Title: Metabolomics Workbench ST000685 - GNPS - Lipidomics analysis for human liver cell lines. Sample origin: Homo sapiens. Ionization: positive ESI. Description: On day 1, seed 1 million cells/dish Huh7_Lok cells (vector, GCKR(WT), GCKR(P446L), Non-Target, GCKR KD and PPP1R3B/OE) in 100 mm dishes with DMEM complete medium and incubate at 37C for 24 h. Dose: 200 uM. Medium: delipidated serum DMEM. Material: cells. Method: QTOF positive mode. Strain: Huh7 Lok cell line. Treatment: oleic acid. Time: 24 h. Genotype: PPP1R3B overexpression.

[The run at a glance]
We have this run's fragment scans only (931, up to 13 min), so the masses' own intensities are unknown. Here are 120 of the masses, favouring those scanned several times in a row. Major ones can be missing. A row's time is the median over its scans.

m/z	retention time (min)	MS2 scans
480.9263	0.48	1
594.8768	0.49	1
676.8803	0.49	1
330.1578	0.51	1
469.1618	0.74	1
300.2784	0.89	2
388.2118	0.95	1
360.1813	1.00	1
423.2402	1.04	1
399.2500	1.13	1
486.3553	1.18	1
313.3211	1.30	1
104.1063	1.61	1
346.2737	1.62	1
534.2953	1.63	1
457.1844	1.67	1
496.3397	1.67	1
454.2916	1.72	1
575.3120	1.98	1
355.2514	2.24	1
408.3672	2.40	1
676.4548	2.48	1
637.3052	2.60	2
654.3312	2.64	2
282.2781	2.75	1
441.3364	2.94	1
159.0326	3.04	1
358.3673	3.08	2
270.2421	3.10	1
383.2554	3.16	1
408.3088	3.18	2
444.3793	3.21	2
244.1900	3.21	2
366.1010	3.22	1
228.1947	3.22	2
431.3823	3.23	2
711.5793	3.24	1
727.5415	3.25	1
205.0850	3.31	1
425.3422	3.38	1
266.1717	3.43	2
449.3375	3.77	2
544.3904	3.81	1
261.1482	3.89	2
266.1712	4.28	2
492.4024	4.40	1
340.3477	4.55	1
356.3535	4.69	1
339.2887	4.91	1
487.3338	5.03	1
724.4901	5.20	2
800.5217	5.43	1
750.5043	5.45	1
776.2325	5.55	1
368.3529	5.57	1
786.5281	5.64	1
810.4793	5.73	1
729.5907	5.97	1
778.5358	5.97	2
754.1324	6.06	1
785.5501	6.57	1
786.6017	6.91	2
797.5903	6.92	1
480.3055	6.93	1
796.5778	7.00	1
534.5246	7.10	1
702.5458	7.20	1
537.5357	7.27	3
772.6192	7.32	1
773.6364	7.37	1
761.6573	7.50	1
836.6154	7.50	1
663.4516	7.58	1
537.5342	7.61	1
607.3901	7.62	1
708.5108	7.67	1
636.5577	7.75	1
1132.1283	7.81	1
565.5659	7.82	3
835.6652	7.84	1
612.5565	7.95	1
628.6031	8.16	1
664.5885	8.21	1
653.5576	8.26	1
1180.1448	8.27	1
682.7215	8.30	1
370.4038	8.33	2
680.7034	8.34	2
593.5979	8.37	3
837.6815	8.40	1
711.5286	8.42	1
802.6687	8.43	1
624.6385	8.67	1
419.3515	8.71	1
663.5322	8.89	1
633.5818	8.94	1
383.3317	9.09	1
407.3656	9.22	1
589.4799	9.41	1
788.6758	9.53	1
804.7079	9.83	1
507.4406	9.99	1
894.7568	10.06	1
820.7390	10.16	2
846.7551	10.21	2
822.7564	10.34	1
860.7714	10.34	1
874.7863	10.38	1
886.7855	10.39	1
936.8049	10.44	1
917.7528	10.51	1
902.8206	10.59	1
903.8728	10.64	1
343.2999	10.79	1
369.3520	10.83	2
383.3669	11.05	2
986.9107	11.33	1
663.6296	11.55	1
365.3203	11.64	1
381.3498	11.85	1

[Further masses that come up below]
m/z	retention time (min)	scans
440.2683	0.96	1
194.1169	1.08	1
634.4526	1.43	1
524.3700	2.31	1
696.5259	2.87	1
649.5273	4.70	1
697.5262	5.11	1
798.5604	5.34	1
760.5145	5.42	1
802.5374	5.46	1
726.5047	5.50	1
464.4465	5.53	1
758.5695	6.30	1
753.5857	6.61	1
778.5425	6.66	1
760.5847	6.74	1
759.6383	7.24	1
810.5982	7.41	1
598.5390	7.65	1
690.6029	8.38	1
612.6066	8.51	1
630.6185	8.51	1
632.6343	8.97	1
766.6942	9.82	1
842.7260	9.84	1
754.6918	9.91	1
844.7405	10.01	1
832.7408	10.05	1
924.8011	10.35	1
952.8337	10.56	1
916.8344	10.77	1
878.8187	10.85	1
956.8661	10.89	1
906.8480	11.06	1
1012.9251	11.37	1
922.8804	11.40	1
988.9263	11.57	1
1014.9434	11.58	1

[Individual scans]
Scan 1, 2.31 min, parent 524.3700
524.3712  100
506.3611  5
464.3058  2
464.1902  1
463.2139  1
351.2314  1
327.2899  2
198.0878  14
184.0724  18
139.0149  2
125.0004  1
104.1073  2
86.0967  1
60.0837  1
Fragments are those of a lysophosphatidylcholine. Mass fits LPC 18:0, C26H54NO7P, as [M+H]+.
Peak formulas, by exact mass:
  524.3712 precursor
  506.3611 C26H53NO6P+ (H2O lost)
  327.2899 C20H39O3+ (C6H16NO4P lost)
  198.0878 C6H17NO4P+
  184.0724 C5H15NO4P+
  139.0149 C3H8O4P+
  104.1073 C5H14NO+
  86.0967 C5H12N+

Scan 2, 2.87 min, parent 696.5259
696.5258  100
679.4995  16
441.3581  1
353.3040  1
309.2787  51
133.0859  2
[M+NH4]+ of C36H70O11; a weak lead is CCCCCCCCC=CCCCCCCCC(=O)OCCOCCOCCOCCOCCOCCOCCOCCOCCO or something close to it. Estimated probability 0.59. Likely class: Fatty Acyls.
Peak formulas, by exact mass:
  696.5258 precursor
  679.4995 C36H71O11+ (NH3 lost)
  309.2787 C20H37O2+

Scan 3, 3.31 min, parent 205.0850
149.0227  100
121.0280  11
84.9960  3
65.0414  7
Likely Monobutyl phthalate, CCCCOC(=O)c1ccccc1C(=O)O or a close isomer (C12H14O4, [M+H-H2O]+). Estimated probability 0.86. Likely class: Benzene and substituted derivatives.
Possible structures for C12H14O4 [M+H-H2O]+ (probability):
  Monobutyl phthalate, CCCCOC(=O)c1ccccc1C(=O)O 0.41
  none of these 0.59
Peak formulas, by exact mass:
  149.0227 C8H5O3+ (C4H8 lost)
  121.0280 C7H5O2+ (C5H8O lost)

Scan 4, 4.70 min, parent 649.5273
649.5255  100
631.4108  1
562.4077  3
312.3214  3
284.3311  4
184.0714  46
sphingomyelin; SM 30:0;O2; C35H73N2O6P; [M+H]+. Only the total of carbons and double bonds is known.
Peak formulas, by exact mass:
  649.5255 precursor
  284.3311 C19H42N+

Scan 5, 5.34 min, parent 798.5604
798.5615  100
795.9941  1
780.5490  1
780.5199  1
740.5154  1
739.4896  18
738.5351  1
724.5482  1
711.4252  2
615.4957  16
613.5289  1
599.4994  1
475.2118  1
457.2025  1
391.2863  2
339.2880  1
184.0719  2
Probably PC 34:1;O, C42H82NO9P, as [M+Na]+. Estimated probability 0.80.
Peak formulas, by exact mass:
  798.5615 precursor
  780.5490 C42H80NNaO8P+ (H2O lost)
  740.5154 C39H76NNaO8P+ (C3H6O lost)
  739.4896 C39H73NaO9P+ (C3H9N lost)

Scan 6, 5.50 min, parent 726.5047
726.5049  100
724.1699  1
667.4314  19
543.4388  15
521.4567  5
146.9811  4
Lipid PC 30:1 (C38H74NO8P, [M+Na]+); chains and positions are not fixed. Estimated probability 0.98.
Peak formulas, by exact mass:
  726.5049 precursor
  667.4314 C35H65NaO8P+ (C3H9N lost)
  521.4567 C33H61O4+
  146.9811 C2H5NaO4P+

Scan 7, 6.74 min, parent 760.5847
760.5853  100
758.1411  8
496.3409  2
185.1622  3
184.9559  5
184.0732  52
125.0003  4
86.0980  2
Lipid: PC 34:1 (C42H82NO8P, [M+H]+).
Peak formulas, by exact mass:
  760.5853 precursor
  496.3409 C24H51NO7P+
  184.0732 C5H15NO4P+
  125.0003 C2H6O4P+

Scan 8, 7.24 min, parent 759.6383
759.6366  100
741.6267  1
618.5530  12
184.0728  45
sphingomyelin; SM 38:1;O2; C43H87N2O6P; [M+H]+. Sum composition; the individual chains are not resolved.
Peak formulas, by exact mass:
  759.6366 precursor
  184.0728 C5H15NO4P+

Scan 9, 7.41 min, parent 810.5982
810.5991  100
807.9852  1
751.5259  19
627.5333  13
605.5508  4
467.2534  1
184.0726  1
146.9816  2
Probably PC 36:1, C44H86NO8P, as [M+Na]+. This ion alone may not settle the call. Estimated probability 0.87.
Peak formulas, by exact mass:
  810.5991 precursor
  751.5259 C41H77NaO8P+ (C3H9N lost)
  146.9816 C2H5NaO4P+

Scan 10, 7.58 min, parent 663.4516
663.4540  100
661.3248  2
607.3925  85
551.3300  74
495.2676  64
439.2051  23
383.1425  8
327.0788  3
Putatively Tris(2,4-di-tert-butylphenyl)phosphate (C42H63O4P, [M+H]+): CC(C)(C)c1ccc(OP(=O)(Oc2ccc(C(C)(C)C)cc2C(C)(C)C)Oc2ccc(C(C)(C)C)cc2C(C)(C)C)c(C(C)(C)C)c1. (Organic phosphoric acids and derivatives).
Peak formulas, by exact mass:
  663.4540 precursor
  607.3925 C38H56O4P+ (C4H8 lost)
  551.3300 C34H48O4P+ (C8H16 lost)
  495.2676 C30H40O4P+ (C12H24 lost)
  439.2051 C26H32O4P+
  383.1425 C22H24O4P+

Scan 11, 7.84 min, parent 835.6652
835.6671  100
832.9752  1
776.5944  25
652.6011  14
Probably SM 42:2;O2, C47H93N2O6P, as [M+Na]+. Estimated probability 0.82.
Peak formulas, by exact mass:
  835.6671 precursor
  776.5944 C44H84NNaO6P+ (C3H9N lost)

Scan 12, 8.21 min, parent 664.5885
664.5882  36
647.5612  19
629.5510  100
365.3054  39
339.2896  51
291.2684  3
The fragments point to diacylglycerol: DG 18:1_20:2, C41H74O5, [M+NH4]+.
Peak formulas, by exact mass:
  664.5882 precursor
  647.5612 C41H75O5+ (NH3 lost)
  629.5510 C41H73O4+ (H2O + NH3 lost)
  365.3054 C23H41O3+
  339.2896 C21H39O3+

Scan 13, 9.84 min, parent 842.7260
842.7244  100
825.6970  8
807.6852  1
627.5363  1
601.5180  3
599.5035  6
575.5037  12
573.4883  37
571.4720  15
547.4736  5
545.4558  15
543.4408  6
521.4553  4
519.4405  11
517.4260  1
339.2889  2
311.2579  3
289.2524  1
Lipid: TG 50:5 (C53H92O6, [M+NH4]+). Sum composition; the individual chains are not resolved.
Peak formulas, by exact mass:
  842.7244 precursor
  825.6970 C53H93O6+ (NH3 lost)
  601.5180 C39H69O4+
  599.5035 C39H67O4+
  575.5037 C37H67O4+
  573.4883 C37H65O4+
  571.4720 C37H63O4+
  547.4736 C35H63O4+
  545.4558 C35H61O4+
  543.4408 C35H59O4+
  521.4553 C33H61O4+
  519.4405 C33H59O4+
  339.2889 C21H39O3+
  311.2579 C19H35O3+

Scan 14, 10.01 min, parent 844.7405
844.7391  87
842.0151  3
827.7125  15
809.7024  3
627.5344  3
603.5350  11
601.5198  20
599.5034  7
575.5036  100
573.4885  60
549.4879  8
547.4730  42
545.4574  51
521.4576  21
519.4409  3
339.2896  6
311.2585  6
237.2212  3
Lipid: TG 50:4 (C53H94O6, [M+NH4]+). Only the total of carbons and double bonds is known.
Peak formulas, by exact mass:
  844.7391 precursor
  827.7125 C53H95O6+ (NH3 lost)
  603.5350 C39H71O4+
  601.5198 C39H69O4+
  599.5034 C39H67O4+
  575.5036 C37H67O4+
  573.4885 C37H65O4+
  549.4879 C35H65O4+
  547.4730 C35H63O4+
  545.4574 C35H61O4+
  521.4576 C33H61O4+
  339.2896 C21H39O3+
  311.2585 C19H35O3+

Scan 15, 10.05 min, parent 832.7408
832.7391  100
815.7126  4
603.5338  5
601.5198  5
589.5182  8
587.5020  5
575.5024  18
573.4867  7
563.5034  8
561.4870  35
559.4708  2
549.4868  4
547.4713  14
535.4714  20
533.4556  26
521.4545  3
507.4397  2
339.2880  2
[M+NH4]+ of TG 49:3, C52H94O6 (rule-based lipid annotation). Sum composition; the individual chains are not resolved.
Peak formulas, by exact mass:
  832.7391 precursor
  815.7126 C52H95O6+ (NH3 lost)
  603.5338 C39H71O4+
  601.5198 C39H69O4+
  589.5182 C38H69O4+
  587.5020 C38H67O4+
  575.5024 C37H67O4+
  573.4867 C37H65O4+
  563.5034 C36H67O4+
  561.4870 C36H65O4+
  559.4708 C36H63O4+
  549.4868 C35H65O4+
  547.4713 C35H63O4+
  535.4714 C34H63O4+
  533.4556 C34H61O4+
  521.4545 C33H61O4+
  507.4397 C32H59O4+
  339.2880 C21H39O3+

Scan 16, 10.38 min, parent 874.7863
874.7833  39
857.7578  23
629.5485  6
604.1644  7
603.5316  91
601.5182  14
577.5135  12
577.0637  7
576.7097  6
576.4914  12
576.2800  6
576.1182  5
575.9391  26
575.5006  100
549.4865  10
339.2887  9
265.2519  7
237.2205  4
Lipid: TG 52:3 (C55H100O6, [M+NH4]+).
Peak formulas, by exact mass:
  874.7833 precursor
  857.7578 C55H101O6+ (NH3 lost)
  629.5485 C41H73O4+
  603.5316 C39H71O4+
  601.5182 C39H69O4+
  575.5006 C37H67O4+
  549.4865 C35H65O4+
  339.2887 C21H39O3+
  265.2519 C18H33O+
  237.2205 C16H29O+

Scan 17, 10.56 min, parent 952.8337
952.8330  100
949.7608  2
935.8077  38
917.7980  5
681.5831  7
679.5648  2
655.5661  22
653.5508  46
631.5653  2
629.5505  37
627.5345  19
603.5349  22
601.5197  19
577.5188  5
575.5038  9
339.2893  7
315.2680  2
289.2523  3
triacylglycerol; TG 58:6; C61H106O6; [M+NH4]+.
Peak formulas, by exact mass:
  952.8330 precursor
  935.8077 C61H107O6+ (NH3 lost)
  917.7980 C61H105O5+ (H2O + NH3 lost)
  681.5831 C45H77O4+
  679.5648 C45H75O4+
  655.5661 C43H75O4+
  653.5508 C43H73O4+
  631.5653 C41H75O4+
  629.5505 C41H73O4+
  627.5345 C41H71O4+
  603.5349 C39H71O4+
  601.5197 C39H69O4+
  577.5188 C37H69O4+
  575.5038 C37H67O4+
  339.2893 C21H39O3+
  315.2680 C22H35O+
  289.2523 C20H33O+

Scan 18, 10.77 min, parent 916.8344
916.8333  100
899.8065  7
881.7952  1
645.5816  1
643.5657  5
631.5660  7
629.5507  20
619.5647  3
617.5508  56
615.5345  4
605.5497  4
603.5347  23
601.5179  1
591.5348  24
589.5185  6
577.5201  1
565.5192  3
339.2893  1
[M+NH4]+ of TG 55:3, C58H106O6 (rule-based lipid annotation). Only the total of carbons and double bonds is known.
Peak formulas, by exact mass:
  916.8333 precursor
  899.8065 C58H107O6+ (NH3 lost)
  643.5657 C42H75O4+
  631.5660 C41H75O4+
  629.5507 C41H73O4+
  619.5647 C40H75O4+
  617.5508 C40H73O4+
  615.5345 C40H71O4+
  605.5497 C39H73O4+
  603.5347 C39H71O4+
  591.5348 C38H71O4+
  589.5185 C38H69O4+
  565.5192 C36H69O4+

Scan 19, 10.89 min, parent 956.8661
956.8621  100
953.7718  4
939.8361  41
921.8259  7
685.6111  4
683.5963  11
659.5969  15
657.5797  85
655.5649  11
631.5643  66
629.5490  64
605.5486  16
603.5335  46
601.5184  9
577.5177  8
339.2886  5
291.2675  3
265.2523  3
triacylglycerol; TG 58:4; C61H110O6; [M+NH4]+.
Peak formulas, by exact mass:
  956.8621 precursor
  939.8361 C61H111O6+ (NH3 lost)
  921.8259 C61H109O5+ (H2O + NH3 lost)
  685.6111 C45H81O4+
  683.5963 C45H79O4+
  659.5969 C43H79O4+
  657.5797 C43H77O4+
  655.5649 C43H75O4+
  631.5643 C41H75O4+
  629.5490 C41H73O4+
  605.5486 C39H73O4+
  603.5335 C39H71O4+
  601.5184 C39H69O4+
  577.5177 C37H69O4+
  339.2886 C21H39O3+

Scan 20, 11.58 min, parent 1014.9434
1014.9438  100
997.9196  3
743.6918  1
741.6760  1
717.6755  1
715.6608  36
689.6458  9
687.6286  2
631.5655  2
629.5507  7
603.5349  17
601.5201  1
triacylglycerol; TG 62:3; C65H120O6; [M+NH4]+.
Peak formulas, by exact mass:
  1014.9438 precursor
  997.9196 C65H121O6+ (NH3 lost)
  715.6608 C47H87O4+
  689.6458 C45H85O4+
  687.6286 C45H83O4+
  631.5655 C41H75O4+
  629.5507 C41H73O4+
  603.5349 C39H71O4+

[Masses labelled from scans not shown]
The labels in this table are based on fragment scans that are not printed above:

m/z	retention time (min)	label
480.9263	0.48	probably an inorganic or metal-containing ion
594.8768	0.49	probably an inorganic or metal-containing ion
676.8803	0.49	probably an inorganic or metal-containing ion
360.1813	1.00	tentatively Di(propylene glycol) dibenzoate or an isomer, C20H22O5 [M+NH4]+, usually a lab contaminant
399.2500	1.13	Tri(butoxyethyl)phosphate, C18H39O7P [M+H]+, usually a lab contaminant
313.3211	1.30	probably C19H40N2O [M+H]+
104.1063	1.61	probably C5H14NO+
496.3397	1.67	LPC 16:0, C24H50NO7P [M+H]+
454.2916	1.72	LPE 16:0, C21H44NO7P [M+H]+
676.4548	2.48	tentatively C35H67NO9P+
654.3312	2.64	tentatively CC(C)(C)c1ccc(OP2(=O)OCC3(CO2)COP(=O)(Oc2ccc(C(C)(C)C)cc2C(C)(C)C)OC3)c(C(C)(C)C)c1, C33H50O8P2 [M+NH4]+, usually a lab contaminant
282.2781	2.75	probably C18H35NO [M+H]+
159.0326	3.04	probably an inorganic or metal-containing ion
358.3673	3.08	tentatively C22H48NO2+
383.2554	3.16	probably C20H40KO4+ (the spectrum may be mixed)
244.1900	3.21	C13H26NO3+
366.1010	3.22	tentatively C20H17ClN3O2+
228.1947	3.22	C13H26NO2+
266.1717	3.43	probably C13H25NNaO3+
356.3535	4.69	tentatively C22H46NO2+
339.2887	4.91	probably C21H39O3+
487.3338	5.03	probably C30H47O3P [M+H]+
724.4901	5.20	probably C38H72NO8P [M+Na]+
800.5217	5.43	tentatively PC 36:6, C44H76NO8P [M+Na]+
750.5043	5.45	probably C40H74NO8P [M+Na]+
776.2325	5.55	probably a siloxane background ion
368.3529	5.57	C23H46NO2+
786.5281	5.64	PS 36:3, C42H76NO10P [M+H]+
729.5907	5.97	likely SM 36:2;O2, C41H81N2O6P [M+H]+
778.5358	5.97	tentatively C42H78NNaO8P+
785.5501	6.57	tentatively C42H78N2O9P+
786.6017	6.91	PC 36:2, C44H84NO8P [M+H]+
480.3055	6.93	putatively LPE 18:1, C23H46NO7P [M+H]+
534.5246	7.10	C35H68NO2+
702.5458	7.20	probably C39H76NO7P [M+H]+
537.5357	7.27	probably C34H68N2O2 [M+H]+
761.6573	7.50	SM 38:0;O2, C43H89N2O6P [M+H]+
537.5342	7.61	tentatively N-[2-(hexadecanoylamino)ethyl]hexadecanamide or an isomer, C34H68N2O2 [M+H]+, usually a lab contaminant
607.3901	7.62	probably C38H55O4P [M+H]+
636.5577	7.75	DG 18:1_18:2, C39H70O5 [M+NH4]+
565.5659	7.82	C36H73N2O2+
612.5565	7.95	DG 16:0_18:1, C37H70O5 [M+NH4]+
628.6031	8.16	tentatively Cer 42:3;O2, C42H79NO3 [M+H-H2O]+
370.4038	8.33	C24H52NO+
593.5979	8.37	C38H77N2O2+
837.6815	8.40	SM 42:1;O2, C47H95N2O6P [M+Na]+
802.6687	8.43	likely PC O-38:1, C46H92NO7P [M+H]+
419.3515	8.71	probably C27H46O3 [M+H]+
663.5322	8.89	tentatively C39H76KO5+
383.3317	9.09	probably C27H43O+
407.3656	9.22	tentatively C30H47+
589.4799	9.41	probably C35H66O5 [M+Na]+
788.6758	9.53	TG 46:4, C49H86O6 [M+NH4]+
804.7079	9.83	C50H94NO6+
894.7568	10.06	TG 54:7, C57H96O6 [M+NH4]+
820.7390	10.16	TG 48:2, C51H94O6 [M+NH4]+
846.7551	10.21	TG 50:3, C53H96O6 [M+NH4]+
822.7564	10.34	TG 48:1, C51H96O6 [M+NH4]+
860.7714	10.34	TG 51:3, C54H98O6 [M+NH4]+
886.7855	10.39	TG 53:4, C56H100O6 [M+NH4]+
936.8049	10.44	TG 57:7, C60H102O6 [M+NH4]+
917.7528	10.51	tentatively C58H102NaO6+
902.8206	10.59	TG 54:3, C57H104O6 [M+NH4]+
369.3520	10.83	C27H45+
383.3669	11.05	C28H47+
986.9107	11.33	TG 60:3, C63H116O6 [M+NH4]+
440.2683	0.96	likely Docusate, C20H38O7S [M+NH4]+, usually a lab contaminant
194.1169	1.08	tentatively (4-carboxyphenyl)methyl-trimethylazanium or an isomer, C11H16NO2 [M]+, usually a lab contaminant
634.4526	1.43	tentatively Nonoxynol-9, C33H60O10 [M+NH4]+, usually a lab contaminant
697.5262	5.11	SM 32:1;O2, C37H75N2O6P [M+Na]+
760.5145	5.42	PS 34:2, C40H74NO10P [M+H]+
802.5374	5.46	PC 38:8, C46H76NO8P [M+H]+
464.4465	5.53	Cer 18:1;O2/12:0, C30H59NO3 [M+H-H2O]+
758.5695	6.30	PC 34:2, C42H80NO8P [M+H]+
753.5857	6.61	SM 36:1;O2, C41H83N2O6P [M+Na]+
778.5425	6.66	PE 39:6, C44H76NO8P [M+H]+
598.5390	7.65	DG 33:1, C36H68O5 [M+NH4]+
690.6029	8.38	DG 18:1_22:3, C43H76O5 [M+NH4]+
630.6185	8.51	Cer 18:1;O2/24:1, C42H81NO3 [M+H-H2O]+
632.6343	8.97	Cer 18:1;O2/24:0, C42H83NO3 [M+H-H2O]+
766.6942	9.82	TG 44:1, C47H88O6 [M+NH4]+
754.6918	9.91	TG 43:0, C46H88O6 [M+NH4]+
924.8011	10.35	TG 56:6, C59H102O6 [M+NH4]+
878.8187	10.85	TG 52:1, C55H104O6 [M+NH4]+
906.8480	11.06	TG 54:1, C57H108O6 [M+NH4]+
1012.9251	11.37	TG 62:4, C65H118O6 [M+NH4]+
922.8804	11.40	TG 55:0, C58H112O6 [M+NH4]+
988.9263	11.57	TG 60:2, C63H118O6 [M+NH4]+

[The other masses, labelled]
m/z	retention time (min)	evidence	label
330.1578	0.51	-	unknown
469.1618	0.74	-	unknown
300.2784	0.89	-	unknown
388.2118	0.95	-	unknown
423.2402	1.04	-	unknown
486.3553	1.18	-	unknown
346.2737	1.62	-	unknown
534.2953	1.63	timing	probably [M+K]+ of the molecule that gives 496.3397 (LPC 16:0)
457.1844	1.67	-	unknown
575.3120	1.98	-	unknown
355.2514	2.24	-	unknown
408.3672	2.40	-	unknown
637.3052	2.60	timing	probably [M+H]+ of the molecule that gives 654.3312 (C33H50O8P2), usually a lab contaminant
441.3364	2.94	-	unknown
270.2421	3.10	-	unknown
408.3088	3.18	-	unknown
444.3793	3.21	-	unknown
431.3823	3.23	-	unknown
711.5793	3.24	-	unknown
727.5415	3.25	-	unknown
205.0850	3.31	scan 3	likely Monobutyl phthalate or an isomer, C12H14O4 [M+H-H2O]+, usually a lab contaminant
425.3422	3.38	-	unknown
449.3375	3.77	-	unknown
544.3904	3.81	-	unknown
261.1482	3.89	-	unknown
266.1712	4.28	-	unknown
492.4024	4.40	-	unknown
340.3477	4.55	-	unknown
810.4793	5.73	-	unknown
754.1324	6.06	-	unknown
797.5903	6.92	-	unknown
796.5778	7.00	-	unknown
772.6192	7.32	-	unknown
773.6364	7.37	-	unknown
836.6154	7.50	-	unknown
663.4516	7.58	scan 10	putatively Tris(2,4-di-tert-butylphenyl)phosphate, C42H63O4P [M+H]+, usually a lab contaminant
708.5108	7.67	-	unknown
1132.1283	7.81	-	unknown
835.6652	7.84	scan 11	likely SM 42:2;O2, C47H93N2O6P [M+Na]+
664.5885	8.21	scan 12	DG 18:1_20:2, C41H74O5 [M+NH4]+
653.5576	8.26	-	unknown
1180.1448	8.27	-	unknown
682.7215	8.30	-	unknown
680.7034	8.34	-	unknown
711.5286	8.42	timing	probably [M+K]+ of the molecule that gives 690.6029 (DG 18:1_22:3)
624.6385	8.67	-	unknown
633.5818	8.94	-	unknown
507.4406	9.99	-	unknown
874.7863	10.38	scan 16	TG 52:3, C55H100O6 [M+NH4]+
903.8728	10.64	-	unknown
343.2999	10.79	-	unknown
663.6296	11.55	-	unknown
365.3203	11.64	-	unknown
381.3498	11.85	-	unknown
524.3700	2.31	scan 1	LPC 18:0, C26H54NO7P [M+H]+
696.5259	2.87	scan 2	tentatively CCCCCCCCC=CCCCCCCCC(=O)OCCOCCOCCOCCOCCOCCOCCOCCOCCO or an isomer, C36H70O11 [M+NH4]+, usually a lab contaminant
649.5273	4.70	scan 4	SM 30:0;O2, C35H73N2O6P [M+H]+
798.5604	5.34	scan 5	likely PC 34:1;O, C42H82NO9P [M+Na]+
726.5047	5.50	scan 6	PC 30:1, C38H74NO8P [M+Na]+
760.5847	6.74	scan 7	PC 34:1, C42H82NO8P [M+H]+
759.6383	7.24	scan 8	SM 38:1;O2, C43H87N2O6P [M+H]+
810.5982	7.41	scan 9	likely PC 36:1, C44H86NO8P [M+Na]+
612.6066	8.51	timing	probably [M+H-2H2O]+ of the molecule that gives 630.6185 (Cer 18:1;O2/24:1)
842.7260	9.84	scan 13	TG 50:5, C53H92O6 [M+NH4]+
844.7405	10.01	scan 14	TG 50:4, C53H94O6 [M+NH4]+
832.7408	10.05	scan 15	TG 49:3, C52H94O6 [M+NH4]+
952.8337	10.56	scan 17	TG 58:6, C61H106O6 [M+NH4]+
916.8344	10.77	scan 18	TG 55:3, C58H106O6 [M+NH4]+
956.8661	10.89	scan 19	TG 58:4, C61H110O6 [M+NH4]+
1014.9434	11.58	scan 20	TG 62:3, C65H120O6 [M+NH4]+

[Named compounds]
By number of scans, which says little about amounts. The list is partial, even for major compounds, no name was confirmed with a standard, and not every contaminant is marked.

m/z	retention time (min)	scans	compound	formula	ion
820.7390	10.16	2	TG 48:2	C51H94O6	[M+NH4]+
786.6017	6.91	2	PC 36:2	C44H84NO8P	[M+H]+
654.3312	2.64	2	tentatively CC(C)(C)c1ccc(OP2(=O)OCC3(CO2)COP(=O)(Oc2ccc(C(C)(C)C)cc2C(C)(C)C)OC3)c(C(C)(C)C)c1, usually a lab contaminant	C33H50O8P2	[M+NH4]+
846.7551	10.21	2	TG 50:3	C53H96O6	[M+NH4]+
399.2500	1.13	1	Tri(butoxyethyl)phosphate, usually a lab contaminant	C18H39O7P	[M+H]+
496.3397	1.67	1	LPC 16:0	C24H50NO7P	[M+H]+
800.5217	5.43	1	tentatively PC 36:6	C44H76NO8P	[M+Na]+
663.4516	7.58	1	putatively Tris(2,4-di-tert-butylphenyl)phosphate, usually a lab contaminant	C42H63O4P	[M+H]+
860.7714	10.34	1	TG 51:3	C54H98O6	[M+NH4]+
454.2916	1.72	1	LPE 16:0	C21H44NO7P	[M+H]+
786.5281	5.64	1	PS 36:3	C42H76NO10P	[M+H]+
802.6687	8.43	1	likely PC O-38:1	C46H92NO7P	[M+H]+
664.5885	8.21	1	DG 18:1_20:2	C41H74O5	[M+NH4]+
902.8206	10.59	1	TG 54:3	C57H104O6	[M+NH4]+
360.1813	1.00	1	tentatively Di(propylene glycol) dibenzoate or an isomer, usually a lab contaminant	C20H22O5	[M+NH4]+
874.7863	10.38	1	TG 52:3	C55H100O6	[M+NH4]+
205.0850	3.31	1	likely Monobutyl phthalate or an isomer, usually a lab contaminant	C12H14O4	[M+H-H2O]+
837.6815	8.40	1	SM 42:1;O2	C47H95N2O6P	[M+Na]+
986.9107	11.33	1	TG 60:3	C63H116O6	[M+NH4]+
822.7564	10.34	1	TG 48:1	C51H96O6	[M+NH4]+
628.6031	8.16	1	tentatively Cer 42:3;O2	C42H79NO3	[M+H-H2O]+
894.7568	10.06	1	TG 54:7	C57H96O6	[M+NH4]+
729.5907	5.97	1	likely SM 36:2;O2	C41H81N2O6P	[M+H]+
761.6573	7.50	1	SM 38:0;O2	C43H89N2O6P	[M+H]+
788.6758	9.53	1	TG 46:4	C49H86O6	[M+NH4]+
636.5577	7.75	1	DG 18:1_18:2	C39H70O5	[M+NH4]+
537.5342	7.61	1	tentatively N-[2-(hexadecanoylamino)ethyl]hexadecanamide or an isomer, usually a lab contaminant	C34H68N2O2	[M+H]+
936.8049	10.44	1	TG 57:7	C60H102O6	[M+NH4]+
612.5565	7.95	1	DG 16:0_18:1	C37H70O5	[M+NH4]+
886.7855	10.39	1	TG 53:4	C56H100O6	[M+NH4]+
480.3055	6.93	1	putatively LPE 18:1	C23H46NO7P	[M+H]+
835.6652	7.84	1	likely SM 42:2;O2	C47H93N2O6P	[M+Na]+
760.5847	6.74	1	PC 34:1	C42H82NO8P	[M+H]+
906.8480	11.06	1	TG 54:1	C57H108O6	[M+NH4]+
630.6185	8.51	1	Cer 18:1;O2/24:1	C42H81NO3	[M+H-H2O]+
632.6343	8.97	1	Cer 18:1;O2/24:0	C42H83NO3	[M+H-H2O]+
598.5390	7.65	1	DG 33:1	C36H68O5	[M+NH4]+
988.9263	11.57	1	TG 60:2	C63H118O6	[M+NH4]+
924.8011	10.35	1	TG 56:6	C59H102O6	[M+NH4]+
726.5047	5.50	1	PC 30:1	C38H74NO8P	[M+Na]+
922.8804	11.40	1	TG 55:0	C58H112O6	[M+NH4]+
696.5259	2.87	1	tentatively CCCCCCCCC=CCCCCCCCC(=O)OCCOCCOCCOCCOCCOCCOCCOCCOCCO or an isomer, usually a lab contaminant	C36H70O11	[M+NH4]+
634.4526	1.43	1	tentatively Nonoxynol-9, usually a lab contaminant	C33H60O10	[M+NH4]+
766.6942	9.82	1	TG 44:1	C47H88O6	[M+NH4]+
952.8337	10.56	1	TG 58:6	C61H106O6	[M+NH4]+
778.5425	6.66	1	PE 39:6	C44H76NO8P	[M+H]+
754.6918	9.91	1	TG 43:0	C46H88O6	[M+NH4]+
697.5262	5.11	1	SM 32:1;O2	C37H75N2O6P	[M+Na]+
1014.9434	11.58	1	TG 62:3	C65H120O6	[M+NH4]+
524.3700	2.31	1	LPC 18:0	C26H54NO7P	[M+H]+
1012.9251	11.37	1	TG 62:4	C65H118O6	[M+NH4]+
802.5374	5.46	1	PC 38:8	C46H76NO8P	[M+H]+
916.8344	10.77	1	TG 55:3	C58H106O6	[M+NH4]+
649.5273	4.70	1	SM 30:0;O2	C35H73N2O6P	[M+H]+
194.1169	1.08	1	tentatively (4-carboxyphenyl)methyl-trimethylazanium or an isomer, usually a lab contaminant	C11H16NO2	[M]+
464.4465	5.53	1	Cer 18:1;O2/12:0	C30H59NO3	[M+H-H2O]+
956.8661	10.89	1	TG 58:4	C61H110O6	[M+NH4]+
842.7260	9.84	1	TG 50:5	C53H92O6	[M+NH4]+
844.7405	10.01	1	TG 50:4	C53H94O6	[M+NH4]+
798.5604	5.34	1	likely PC 34:1;O	C42H82NO9P	[M+Na]+
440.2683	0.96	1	likely Docusate, usually a lab contaminant	C20H38O7S	[M+NH4]+
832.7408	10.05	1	TG 49:3	C52H94O6	[M+NH4]+
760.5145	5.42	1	PS 34:2	C40H74NO10P	[M+H]+
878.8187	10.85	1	TG 52:1	C55H104O6	[M+NH4]+
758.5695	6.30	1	PC 34:2	C42H80NO8P	[M+H]+
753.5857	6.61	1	SM 36:1;O2	C41H83N2O6P	[M+Na]+
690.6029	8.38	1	DG 18:1_22:3	C43H76O5	[M+NH4]+
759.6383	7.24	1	SM 38:1;O2	C43H87N2O6P	[M+H]+
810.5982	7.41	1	likely PC 36:1	C44H86NO8P	[M+Na]+